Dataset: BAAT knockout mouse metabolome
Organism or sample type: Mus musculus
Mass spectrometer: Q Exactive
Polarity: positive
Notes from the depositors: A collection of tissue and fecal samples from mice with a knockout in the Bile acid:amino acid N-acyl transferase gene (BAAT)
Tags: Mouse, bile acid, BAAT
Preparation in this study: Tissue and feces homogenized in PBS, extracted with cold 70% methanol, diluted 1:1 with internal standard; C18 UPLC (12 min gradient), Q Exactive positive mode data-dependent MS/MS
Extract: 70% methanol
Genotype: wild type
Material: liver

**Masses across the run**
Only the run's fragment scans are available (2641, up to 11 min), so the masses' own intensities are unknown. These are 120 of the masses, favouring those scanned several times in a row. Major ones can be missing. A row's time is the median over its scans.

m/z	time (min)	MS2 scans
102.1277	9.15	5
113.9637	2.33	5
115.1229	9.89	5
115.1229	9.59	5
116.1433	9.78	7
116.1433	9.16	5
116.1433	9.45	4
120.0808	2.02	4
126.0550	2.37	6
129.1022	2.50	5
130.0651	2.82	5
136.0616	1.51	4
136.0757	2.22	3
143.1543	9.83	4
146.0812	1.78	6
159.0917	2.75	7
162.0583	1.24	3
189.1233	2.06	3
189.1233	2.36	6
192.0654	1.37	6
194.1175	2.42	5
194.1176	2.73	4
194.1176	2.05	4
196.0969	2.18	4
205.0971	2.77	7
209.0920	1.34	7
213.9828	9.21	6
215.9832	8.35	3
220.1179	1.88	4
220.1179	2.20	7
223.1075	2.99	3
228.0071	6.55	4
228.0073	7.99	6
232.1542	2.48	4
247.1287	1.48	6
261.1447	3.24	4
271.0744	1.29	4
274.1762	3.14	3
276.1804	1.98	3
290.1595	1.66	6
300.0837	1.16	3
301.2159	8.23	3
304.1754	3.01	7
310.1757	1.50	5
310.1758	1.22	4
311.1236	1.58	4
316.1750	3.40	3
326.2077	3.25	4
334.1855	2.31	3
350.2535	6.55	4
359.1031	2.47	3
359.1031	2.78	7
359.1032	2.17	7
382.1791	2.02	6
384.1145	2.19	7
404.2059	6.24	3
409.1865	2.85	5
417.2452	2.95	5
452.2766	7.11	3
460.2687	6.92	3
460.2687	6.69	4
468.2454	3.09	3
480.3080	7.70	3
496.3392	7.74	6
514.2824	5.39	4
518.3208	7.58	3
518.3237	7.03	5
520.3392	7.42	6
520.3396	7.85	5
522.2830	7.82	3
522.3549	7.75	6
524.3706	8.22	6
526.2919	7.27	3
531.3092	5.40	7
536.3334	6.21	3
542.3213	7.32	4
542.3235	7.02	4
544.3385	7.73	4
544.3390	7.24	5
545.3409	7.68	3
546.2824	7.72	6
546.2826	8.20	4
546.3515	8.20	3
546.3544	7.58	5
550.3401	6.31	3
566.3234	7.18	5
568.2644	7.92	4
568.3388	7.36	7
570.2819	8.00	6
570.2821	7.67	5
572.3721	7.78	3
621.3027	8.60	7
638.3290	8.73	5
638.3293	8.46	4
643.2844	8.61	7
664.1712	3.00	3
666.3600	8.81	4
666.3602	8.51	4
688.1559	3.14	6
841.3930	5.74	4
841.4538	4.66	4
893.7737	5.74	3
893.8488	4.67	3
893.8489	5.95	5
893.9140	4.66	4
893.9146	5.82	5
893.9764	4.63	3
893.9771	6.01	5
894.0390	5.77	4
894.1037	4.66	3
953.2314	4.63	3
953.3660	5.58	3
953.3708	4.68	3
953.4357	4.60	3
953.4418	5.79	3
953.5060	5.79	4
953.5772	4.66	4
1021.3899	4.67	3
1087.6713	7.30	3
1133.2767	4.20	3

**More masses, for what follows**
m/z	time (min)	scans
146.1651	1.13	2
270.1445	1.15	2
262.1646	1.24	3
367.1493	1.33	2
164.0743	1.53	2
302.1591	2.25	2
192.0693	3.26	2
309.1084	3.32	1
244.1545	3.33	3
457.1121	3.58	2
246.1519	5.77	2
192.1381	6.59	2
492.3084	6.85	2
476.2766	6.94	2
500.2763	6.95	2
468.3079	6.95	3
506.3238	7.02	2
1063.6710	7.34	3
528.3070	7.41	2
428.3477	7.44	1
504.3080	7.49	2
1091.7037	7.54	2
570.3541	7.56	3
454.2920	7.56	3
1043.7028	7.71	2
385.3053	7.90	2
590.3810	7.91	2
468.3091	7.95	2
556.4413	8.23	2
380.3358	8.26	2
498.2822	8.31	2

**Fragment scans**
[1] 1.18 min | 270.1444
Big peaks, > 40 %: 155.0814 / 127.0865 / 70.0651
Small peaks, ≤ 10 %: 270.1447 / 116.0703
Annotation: Fragments: 155.0814 C7H11N2O2+, 127.0865 C6H11N2O+, 70.0651 C4H8N+. [M+H]+ of C12H19N3O4; probably Gly-Pro-Pro, NCC(=O)N1CCCC1C(=O)N1CCCC1C(=O)O or a near isomer. Estimated probability 0.81.

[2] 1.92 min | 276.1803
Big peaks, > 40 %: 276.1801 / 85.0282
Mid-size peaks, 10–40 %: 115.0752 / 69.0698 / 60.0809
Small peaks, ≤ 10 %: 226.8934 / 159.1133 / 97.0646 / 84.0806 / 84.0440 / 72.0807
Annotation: Fragment formulas: 115.0752 C6H11O2+, 85.0282 C4H5O2+, 69.0698 C5H9+. Level 3: CAR 6:0;O | C13H25NO5 | [M+H]+.

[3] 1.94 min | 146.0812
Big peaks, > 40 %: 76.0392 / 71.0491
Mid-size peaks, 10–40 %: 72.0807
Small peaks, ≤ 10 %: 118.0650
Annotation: Precursor loses C2H2O3 to 72.0807, C2H5NO2 to 71.0491. Tentatively N-Isobutyrylglycine, CC(C)C(=O)NCC(=O)O (C6H11NO3, [M+H]+). Estimated probability 0.67.
Structure candidates for C6H11NO3 [M+H]+, most likely first: N-Isobutyrylglycine, CC(C)C(=O)NCC(=O)O (67%) | N-butyrylglycine, CCCC(=O)NCC(=O)O (11%) | none of these (22%)

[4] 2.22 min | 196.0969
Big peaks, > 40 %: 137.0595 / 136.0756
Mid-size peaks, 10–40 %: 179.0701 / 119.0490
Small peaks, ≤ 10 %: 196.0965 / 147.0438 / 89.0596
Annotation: [M+H]+ of Tyrosine methyl ester (C10H13NO3); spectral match. COC(=O)C(N)Cc1ccc(O)cc1

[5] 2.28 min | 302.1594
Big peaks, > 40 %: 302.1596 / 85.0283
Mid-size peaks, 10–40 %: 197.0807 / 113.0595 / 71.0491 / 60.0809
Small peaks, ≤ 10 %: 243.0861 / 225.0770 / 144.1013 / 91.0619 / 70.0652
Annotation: CAR 7:2;O2, C14H23NO6, [M+H]+; acylcarnitine by its class-specific fragments. Only the carbons, unsaturation and extra oxygens of the chain are known.

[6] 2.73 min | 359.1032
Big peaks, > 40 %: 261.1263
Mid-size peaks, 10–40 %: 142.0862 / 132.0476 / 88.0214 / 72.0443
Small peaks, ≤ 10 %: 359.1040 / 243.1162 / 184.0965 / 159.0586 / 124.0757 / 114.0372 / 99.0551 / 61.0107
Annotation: Precursor loses H3PO4 to 261.1263. [M+H]+ of C11H23N2O7PS, probably Phosphopantetheine, CC(C)(COP(=O)(O)O)C(O)C(=O)NCCC(=O)NCCS. Estimated probability 0.80.
Structure candidates for C11H23N2O7PS [M+H]+, most likely first: Phosphopantetheine, CC(C)(COP(=O)(O)O)C(O)C(=O)NCCC(=O)NCCS (80%) | none of these (20%)

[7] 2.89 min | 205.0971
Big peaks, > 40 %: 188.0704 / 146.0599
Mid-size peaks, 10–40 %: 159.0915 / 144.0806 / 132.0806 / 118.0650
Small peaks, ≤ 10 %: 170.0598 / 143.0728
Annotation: Neutral formula C11H12N2O2 ([M+H]+); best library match Tryptophan, SMILES NC(Cc1c[nH]c2ccccc12)C(=O)O.

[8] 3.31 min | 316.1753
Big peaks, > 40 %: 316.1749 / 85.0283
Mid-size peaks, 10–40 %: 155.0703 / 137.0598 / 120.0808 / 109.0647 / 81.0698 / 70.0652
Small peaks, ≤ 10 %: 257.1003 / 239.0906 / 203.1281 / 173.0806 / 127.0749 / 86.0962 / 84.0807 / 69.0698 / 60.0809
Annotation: Fragment formulas: 137.0598 C8H9O2+, 120.0808 C8H10N+, 109.0647 C7H9O+, 85.0283 C4H5O2+, 81.0698 C6H9+, 70.0652 C4H8N+. Level 3: CAR 8:2;O2 | C15H25NO6 | [M+H]+. The places of the oxygens and of any double bond are not determined.

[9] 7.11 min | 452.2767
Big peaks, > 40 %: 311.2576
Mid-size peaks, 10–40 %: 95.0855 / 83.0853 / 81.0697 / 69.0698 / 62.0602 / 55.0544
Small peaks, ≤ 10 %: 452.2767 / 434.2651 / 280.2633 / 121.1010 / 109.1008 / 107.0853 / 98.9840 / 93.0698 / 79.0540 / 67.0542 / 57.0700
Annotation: lysophosphatidylethanolamine; LPE 16:1; C21H42NO7P; [M+H]+.

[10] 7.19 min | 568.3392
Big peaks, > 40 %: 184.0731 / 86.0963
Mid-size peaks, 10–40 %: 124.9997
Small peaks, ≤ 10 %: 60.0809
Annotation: Fragment formulas: 184.0731 C5H15NO4P+, 124.9997 C2H6O4P+, 86.0963 C5H12N+. Lipid: LPC 22:6 (C30H50NO7P, [M+H]+). Double-bond position and branching are not determined.

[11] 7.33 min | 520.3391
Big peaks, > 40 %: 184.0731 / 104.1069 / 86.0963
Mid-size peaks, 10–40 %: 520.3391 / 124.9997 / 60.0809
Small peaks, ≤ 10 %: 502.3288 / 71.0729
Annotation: Level 3: LPC 18:2 | C26H50NO7P | [M+H]+.

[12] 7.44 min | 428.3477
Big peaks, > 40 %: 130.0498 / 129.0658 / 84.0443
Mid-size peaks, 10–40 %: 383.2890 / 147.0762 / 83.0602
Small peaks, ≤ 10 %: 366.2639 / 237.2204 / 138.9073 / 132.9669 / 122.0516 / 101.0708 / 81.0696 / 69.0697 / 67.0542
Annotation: Precursor loses C2H7N to 383.2890. Tentatively the lipid FA 18:1 amide of glutamine (C23H42N2O4, [M+NH4]+). Estimated probability 0.57.

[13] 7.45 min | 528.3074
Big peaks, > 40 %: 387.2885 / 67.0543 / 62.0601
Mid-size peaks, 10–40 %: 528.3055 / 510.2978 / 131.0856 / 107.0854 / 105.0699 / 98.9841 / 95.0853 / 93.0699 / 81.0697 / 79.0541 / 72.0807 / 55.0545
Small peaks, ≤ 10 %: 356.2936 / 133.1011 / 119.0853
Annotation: Assigned ions: 387.2885 C25H39O3+, 62.0601 C2H8NO+. Level 3: LPE 22:5 | C27H46NO7P | [M+H]+.

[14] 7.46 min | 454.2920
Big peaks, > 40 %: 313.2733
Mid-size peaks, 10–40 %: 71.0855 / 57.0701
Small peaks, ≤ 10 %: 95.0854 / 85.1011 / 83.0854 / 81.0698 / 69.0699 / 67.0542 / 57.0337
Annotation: Fragment formulas: 313.2733 C19H37O3+, 95.0854 C7H11+, 85.1011 C6H13+, 71.0855 C5H11+, 57.0701 C4H9+, 57.0337 C3H5O+. LPE 16:0, C21H44NO7P, [M+H]+; lysophosphatidylethanolamine by its class-specific fragments.

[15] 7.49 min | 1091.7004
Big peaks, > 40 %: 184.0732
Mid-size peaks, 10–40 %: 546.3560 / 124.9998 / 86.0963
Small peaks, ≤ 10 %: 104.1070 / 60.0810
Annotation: Tentatively the lipid LPC 20:3 (C28H52NO7P, [2M+H]+). Another ion of the same compound would help confirm this. Estimated probability 0.69.

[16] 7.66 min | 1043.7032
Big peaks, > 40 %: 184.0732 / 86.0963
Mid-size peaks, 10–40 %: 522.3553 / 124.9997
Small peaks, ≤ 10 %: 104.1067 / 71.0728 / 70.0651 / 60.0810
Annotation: Lipid LPC 18:1 (C26H52NO7P, [2M+H]+); chains and positions are not fixed. Another ion of the same compound would help confirm this. Estimated probability 0.91.

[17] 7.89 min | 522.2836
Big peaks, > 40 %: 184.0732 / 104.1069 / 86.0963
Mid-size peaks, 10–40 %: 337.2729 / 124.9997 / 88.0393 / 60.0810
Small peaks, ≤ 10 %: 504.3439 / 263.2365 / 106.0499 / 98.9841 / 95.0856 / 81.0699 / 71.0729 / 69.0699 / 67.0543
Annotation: Tentatively the lipid LPS 18:2 (C24H44NO9P, [M+H]+). A better scan would help confirm this. Estimated probability 0.68.

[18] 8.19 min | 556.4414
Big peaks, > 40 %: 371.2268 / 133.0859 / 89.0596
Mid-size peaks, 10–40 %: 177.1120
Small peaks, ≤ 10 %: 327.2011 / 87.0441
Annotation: Assigned product ions: 371.2268 C16H35O9+, 133.0859 C6H13O3+, 89.0596 C4H9O2+. [M+NH4]+ of C28H58O9; probably Octaethylene glycol monododecyl ether, CCCCCCCCCCCCOCCOCCOCCOCCOCCOCCOCCOCCO or a near isomer. Estimated probability 0.74.

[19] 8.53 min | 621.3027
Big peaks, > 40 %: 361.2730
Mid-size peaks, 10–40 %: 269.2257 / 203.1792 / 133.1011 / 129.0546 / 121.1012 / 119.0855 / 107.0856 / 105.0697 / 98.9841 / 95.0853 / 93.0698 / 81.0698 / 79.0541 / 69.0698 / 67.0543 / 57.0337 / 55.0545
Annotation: Likely the lipid LPI 20:4 (C29H49O12P, [M+H]+). Estimated probability 0.88.

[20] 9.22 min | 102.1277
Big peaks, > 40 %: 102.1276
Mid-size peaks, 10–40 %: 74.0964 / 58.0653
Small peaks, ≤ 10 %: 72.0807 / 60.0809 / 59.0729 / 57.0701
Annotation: Precursor loses C2H4 to 74.0964, C3H6 to 60.0809, C2H7N to 57.0701. Peaks explained: 74.0964 C4H12N+, 58.0653 C3H8N+. [M+H]+ of C6H15N, probably Triethylamine, CCN(CC)CC. Estimated probability 0.77. Class: Organonitrogen compounds.
Structure candidates for C6H15N [M+H]+, most likely first: Triethylamine, CCN(CC)CC (77%) | none of these (23%)

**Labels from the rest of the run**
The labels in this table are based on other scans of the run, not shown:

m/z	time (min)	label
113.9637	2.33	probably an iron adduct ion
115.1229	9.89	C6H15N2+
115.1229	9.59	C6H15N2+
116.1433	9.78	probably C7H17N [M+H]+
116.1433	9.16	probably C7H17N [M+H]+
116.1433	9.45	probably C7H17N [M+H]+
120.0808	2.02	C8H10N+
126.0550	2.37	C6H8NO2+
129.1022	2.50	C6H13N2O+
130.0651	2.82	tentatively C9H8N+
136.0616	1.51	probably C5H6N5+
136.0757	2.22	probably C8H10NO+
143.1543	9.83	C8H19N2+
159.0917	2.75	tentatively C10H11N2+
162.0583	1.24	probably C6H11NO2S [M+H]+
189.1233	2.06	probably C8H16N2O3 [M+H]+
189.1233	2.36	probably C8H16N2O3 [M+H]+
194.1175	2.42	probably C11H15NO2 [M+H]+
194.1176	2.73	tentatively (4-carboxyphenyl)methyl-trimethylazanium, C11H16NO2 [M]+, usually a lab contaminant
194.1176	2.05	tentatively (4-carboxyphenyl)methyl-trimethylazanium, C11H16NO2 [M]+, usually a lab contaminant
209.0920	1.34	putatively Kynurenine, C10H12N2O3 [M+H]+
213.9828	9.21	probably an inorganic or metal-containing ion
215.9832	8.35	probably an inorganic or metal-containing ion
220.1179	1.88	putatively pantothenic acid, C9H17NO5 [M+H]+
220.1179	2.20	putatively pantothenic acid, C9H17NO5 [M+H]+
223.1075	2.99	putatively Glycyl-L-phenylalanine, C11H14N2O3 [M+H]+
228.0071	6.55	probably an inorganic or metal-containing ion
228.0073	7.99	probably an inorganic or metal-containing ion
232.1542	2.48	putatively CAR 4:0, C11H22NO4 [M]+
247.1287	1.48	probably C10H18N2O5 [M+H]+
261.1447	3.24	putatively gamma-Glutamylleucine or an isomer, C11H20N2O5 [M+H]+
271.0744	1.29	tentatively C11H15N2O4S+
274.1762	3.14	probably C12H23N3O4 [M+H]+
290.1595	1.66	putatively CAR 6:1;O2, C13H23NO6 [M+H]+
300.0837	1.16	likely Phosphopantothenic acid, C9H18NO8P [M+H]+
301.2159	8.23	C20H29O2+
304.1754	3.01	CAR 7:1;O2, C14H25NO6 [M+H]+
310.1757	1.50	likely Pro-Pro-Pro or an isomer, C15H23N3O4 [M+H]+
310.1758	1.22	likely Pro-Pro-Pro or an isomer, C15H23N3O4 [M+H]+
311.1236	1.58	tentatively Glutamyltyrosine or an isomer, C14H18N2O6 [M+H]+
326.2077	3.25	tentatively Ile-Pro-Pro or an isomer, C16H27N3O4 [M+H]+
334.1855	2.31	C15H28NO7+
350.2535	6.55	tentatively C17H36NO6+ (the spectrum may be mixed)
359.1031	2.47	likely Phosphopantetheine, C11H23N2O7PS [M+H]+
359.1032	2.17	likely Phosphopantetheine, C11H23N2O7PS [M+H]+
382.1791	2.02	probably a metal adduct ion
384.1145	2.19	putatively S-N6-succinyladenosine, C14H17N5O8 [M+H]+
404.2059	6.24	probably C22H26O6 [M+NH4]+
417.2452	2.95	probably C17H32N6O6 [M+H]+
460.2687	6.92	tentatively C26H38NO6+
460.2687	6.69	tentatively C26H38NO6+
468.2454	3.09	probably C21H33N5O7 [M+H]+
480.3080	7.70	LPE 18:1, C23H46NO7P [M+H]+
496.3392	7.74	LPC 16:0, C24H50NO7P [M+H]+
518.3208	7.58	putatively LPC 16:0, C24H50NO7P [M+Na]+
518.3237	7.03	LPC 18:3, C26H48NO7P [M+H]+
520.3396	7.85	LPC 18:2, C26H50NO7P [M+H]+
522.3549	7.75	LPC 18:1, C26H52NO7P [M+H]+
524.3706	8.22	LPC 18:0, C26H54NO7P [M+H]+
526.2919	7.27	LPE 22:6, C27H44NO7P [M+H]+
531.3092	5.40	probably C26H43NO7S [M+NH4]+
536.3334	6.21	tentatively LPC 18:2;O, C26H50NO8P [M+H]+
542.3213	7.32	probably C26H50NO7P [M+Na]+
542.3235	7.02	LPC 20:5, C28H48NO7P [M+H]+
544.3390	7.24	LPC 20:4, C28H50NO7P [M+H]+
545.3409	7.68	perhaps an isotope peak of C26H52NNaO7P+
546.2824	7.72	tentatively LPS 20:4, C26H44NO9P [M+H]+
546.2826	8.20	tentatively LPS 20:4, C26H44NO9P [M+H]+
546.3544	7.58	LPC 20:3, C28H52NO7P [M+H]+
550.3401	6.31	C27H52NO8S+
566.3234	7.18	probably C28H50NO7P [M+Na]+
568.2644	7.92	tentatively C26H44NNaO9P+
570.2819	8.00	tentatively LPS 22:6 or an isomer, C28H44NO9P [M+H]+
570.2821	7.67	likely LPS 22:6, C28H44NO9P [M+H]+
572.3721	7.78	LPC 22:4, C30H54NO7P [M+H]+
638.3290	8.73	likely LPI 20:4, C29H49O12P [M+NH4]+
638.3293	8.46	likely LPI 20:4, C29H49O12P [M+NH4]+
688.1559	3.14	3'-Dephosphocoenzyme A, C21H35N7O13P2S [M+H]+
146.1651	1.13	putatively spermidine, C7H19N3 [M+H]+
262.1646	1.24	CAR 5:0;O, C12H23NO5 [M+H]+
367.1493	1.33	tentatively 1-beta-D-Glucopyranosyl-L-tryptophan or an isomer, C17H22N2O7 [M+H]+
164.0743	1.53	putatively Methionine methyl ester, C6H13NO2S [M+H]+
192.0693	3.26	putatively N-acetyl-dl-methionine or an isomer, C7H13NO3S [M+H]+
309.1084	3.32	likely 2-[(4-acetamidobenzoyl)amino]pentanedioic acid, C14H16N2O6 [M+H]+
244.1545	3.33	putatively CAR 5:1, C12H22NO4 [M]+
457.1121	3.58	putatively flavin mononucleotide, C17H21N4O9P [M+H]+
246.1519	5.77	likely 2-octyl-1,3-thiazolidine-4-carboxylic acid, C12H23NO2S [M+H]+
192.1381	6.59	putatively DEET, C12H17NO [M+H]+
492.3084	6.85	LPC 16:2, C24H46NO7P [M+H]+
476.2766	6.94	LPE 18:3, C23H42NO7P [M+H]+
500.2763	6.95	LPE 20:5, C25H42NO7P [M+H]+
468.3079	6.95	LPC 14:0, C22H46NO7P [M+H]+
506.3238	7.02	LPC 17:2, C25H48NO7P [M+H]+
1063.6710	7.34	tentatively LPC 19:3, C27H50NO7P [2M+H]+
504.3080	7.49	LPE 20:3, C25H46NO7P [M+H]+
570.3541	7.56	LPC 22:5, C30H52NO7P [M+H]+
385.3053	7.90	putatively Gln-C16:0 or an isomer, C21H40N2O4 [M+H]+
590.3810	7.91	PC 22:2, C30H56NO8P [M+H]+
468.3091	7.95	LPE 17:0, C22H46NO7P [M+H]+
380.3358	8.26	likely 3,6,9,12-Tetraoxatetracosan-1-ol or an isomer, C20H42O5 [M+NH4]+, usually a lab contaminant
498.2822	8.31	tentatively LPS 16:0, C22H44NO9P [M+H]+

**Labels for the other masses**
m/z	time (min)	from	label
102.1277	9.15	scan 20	likely Triethylamine, C6H15N [M+H]+, usually a lab contaminant
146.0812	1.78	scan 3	tentatively N-Isobutyrylglycine, C6H11NO3 [M+H]+
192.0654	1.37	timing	probably [M+H-NH3]+ of the molecule that gives 209.0920 (putatively Kynurenine)
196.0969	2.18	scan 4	putatively Tyrosine methyl ester, C10H13NO3 [M+H]+
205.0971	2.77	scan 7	putatively Tryptophan, C11H12N2O2 [M+H]+
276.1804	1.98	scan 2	CAR 6:0;O, C13H25NO5 [M+H]+
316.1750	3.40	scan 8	CAR 8:2;O2, C15H25NO6 [M+H]+
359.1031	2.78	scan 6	likely Phosphopantetheine, C11H23N2O7PS [M+H]+
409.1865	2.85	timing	probably [2M+H]+ of the molecule that gives 205.0971 (putatively Tryptophan)
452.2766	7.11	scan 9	LPE 16:1, C21H42NO7P [M+H]+
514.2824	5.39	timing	probably [M+H]+ of the molecule that gives 531.3092 (C26H43NO7S)
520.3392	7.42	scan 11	LPC 18:2, C26H50NO7P [M+H]+
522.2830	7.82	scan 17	tentatively LPS 18:2, C24H44NO9P [M+H]+
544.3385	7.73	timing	probably [M+Na]+ of the molecule that gives 522.3549 (LPC 18:1)
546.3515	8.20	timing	probably [M+Na]+ of the molecule that gives 524.3706 (LPC 18:0)
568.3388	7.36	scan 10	LPC 22:6, C30H50NO7P [M+H]+
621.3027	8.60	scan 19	likely LPI 20:4, C29H49O12P [M+H]+
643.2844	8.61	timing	probably [M+Na]+ of the molecule that gives 621.3027 (likely LPI 20:4)
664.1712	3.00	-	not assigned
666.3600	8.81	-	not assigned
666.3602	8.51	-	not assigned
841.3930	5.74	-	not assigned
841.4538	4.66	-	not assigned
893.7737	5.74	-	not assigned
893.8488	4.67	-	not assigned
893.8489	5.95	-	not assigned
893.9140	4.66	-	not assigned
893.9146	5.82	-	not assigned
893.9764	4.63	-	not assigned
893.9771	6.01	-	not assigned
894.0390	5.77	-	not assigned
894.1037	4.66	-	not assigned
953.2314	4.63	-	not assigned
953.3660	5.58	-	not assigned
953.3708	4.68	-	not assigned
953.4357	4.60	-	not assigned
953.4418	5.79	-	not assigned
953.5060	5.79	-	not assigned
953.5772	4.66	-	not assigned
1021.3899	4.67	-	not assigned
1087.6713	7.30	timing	probably [2M+H]+ of the molecule that gives 544.3390 (LPC 20:4)
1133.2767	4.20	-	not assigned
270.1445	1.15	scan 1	likely Gly-Pro-Pro or an isomer, C12H19N3O4 [M+H]+
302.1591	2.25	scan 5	CAR 7:2;O2, C14H23NO6 [M+H]+
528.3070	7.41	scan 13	LPE 22:5, C27H46NO7P [M+H]+
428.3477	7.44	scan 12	tentatively FA 18:1 amide of glutamine, C23H42N2O4 [M+NH4]+
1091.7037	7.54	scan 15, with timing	probably [2M+H]+ of the molecule that gives 546.3544 (LPC 20:3)
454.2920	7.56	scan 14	LPE 16:0, C21H44NO7P [M+H]+
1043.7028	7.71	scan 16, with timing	probably [2M+H]+ of the molecule that gives 522.3549 (LPC 18:1)
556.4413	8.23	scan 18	likely Octaethylene glycol monododecyl ether or an isomer, C28H58O9 [M+NH4]+, usually a lab contaminant

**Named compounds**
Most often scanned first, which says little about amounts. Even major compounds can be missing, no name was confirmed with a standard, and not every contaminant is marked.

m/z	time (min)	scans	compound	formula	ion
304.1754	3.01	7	CAR 7:1;O2	C14H25NO6	[M+H]+
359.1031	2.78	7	likely Phosphopantetheine	C11H23N2O7PS	[M+H]+
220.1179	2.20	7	putatively pantothenic acid	C9H17NO5	[M+H]+
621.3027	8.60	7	likely LPI 20:4	C29H49O12P	[M+H]+
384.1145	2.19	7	putatively S-N6-succinyladenosine	C14H17N5O8	[M+H]+
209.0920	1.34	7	putatively Kynurenine	C10H12N2O3	[M+H]+
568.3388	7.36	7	LPC 22:6	C30H50NO7P	[M+H]+
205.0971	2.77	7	putatively Tryptophan	C11H12N2O2	[M+H]+
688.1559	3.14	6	3'-Dephosphocoenzyme A	C21H35N7O13P2S	[M+H]+
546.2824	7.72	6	tentatively LPS 20:4	C26H44NO9P	[M+H]+
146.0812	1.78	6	tentatively N-Isobutyrylglycine	C6H11NO3	[M+H]+
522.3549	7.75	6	LPC 18:1	C26H52NO7P	[M+H]+
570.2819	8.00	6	tentatively LPS 22:6 or an isomer	C28H44NO9P	[M+H]+
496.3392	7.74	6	LPC 16:0	C24H50NO7P	[M+H]+
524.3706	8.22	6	LPC 18:0	C26H54NO7P	[M+H]+
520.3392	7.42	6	LPC 18:2	C26H50NO7P	[M+H]+
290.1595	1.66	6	putatively CAR 6:1;O2	C13H23NO6	[M+H]+
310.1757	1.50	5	likely Pro-Pro-Pro or an isomer	C15H23N3O4	[M+H]+
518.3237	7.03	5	LPC 18:3	C26H48NO7P	[M+H]+
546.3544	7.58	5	LPC 20:3	C28H52NO7P	[M+H]+
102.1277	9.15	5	likely Triethylamine, usually a lab contaminant	C6H15N	[M+H]+
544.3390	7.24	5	LPC 20:4	C28H50NO7P	[M+H]+
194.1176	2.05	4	tentatively (4-carboxyphenyl)methyl-trimethylazanium, usually a lab contaminant	C11H16NO2	[M]+
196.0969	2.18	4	putatively Tyrosine methyl ester	C10H13NO3	[M+H]+
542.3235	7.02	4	LPC 20:5	C28H48NO7P	[M+H]+
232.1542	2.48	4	putatively CAR 4:0	C11H22NO4	[M]+
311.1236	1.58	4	tentatively Glutamyltyrosine or an isomer	C14H18N2O6	[M+H]+
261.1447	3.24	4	putatively gamma-Glutamylleucine or an isomer	C11H20N2O5	[M+H]+
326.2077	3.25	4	tentatively Ile-Pro-Pro or an isomer	C16H27N3O4	[M+H]+
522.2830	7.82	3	tentatively LPS 18:2	C24H44NO9P	[M+H]+
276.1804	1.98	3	CAR 6:0;O	C13H25NO5	[M+H]+
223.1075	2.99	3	putatively Glycyl-L-phenylalanine	C11H14N2O3	[M+H]+
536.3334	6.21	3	tentatively LPC 18:2;O	C26H50NO8P	[M+H]+
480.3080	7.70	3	LPE 18:1	C23H46NO7P	[M+H]+
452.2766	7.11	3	LPE 16:1	C21H42NO7P	[M+H]+
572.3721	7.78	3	LPC 22:4	C30H54NO7P	[M+H]+
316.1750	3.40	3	CAR 8:2;O2	C15H25NO6	[M+H]+
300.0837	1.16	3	likely Phosphopantothenic acid	C9H18NO8P	[M+H]+
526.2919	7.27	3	LPE 22:6	C27H44NO7P	[M+H]+
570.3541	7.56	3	LPC 22:5	C30H52NO7P	[M+H]+
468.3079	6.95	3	LPC 14:0	C22H46NO7P	[M+H]+
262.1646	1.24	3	CAR 5:0;O	C12H23NO5	[M+H]+
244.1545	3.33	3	putatively CAR 5:1	C12H22NO4	[M]+
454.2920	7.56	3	LPE 16:0	C21H44NO7P	[M+H]+
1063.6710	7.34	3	tentatively LPC 19:3	C27H50NO7P	[2M+H]+
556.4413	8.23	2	likely Octaethylene glycol monododecyl ether or an isomer, usually a lab contaminant	C28H58O9	[M+NH4]+
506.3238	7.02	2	LPC 17:2	C25H48NO7P	[M+H]+
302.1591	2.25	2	CAR 7:2;O2	C14H23NO6	[M+H]+
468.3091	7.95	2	LPE 17:0	C22H46NO7P	[M+H]+
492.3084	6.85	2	LPC 16:2	C24H46NO7P	[M+H]+
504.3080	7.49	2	LPE 20:3	C25H46NO7P	[M+H]+
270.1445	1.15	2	likely Gly-Pro-Pro or an isomer	C12H19N3O4	[M+H]+
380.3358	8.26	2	likely 3,6,9,12-Tetraoxatetracosan-1-ol or an isomer, usually a lab contaminant	C20H42O5	[M+NH4]+
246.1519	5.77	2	likely 2-octyl-1,3-thiazolidine-4-carboxylic acid	C12H23NO2S	[M+H]+
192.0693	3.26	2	putatively N-acetyl-dl-methionine or an isomer	C7H13NO3S	[M+H]+
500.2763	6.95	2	LPE 20:5	C25H42NO7P	[M+H]+
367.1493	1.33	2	tentatively 1-beta-D-Glucopyranosyl-L-tryptophan or an isomer	C17H22N2O7	[M+H]+
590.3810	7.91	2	PC 22:2	C30H56NO8P	[M+H]+
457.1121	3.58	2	putatively flavin mononucleotide	C17H21N4O9P	[M+H]+
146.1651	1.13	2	putatively spermidine	C7H19N3	[M+H]+
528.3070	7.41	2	LPE 22:5	C27H46NO7P	[M+H]+
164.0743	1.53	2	putatively Methionine methyl ester	C6H13NO2S	[M+H]+
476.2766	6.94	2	LPE 18:3	C23H42NO7P	[M+H]+
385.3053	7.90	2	putatively Gln-C16:0 or an isomer	C21H40N2O4	[M+H]+
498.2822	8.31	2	tentatively LPS 16:0	C22H44NO9P	[M+H]+
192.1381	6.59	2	putatively DEET	C12H17NO	[M+H]+
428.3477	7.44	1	tentatively FA 18:1 amide of glutamine	C23H42N2O4	[M+NH4]+
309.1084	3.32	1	likely 2-[(4-acetamidobenzoyl)amino]pentanedioic acid	C14H16N2O6	[M+H]+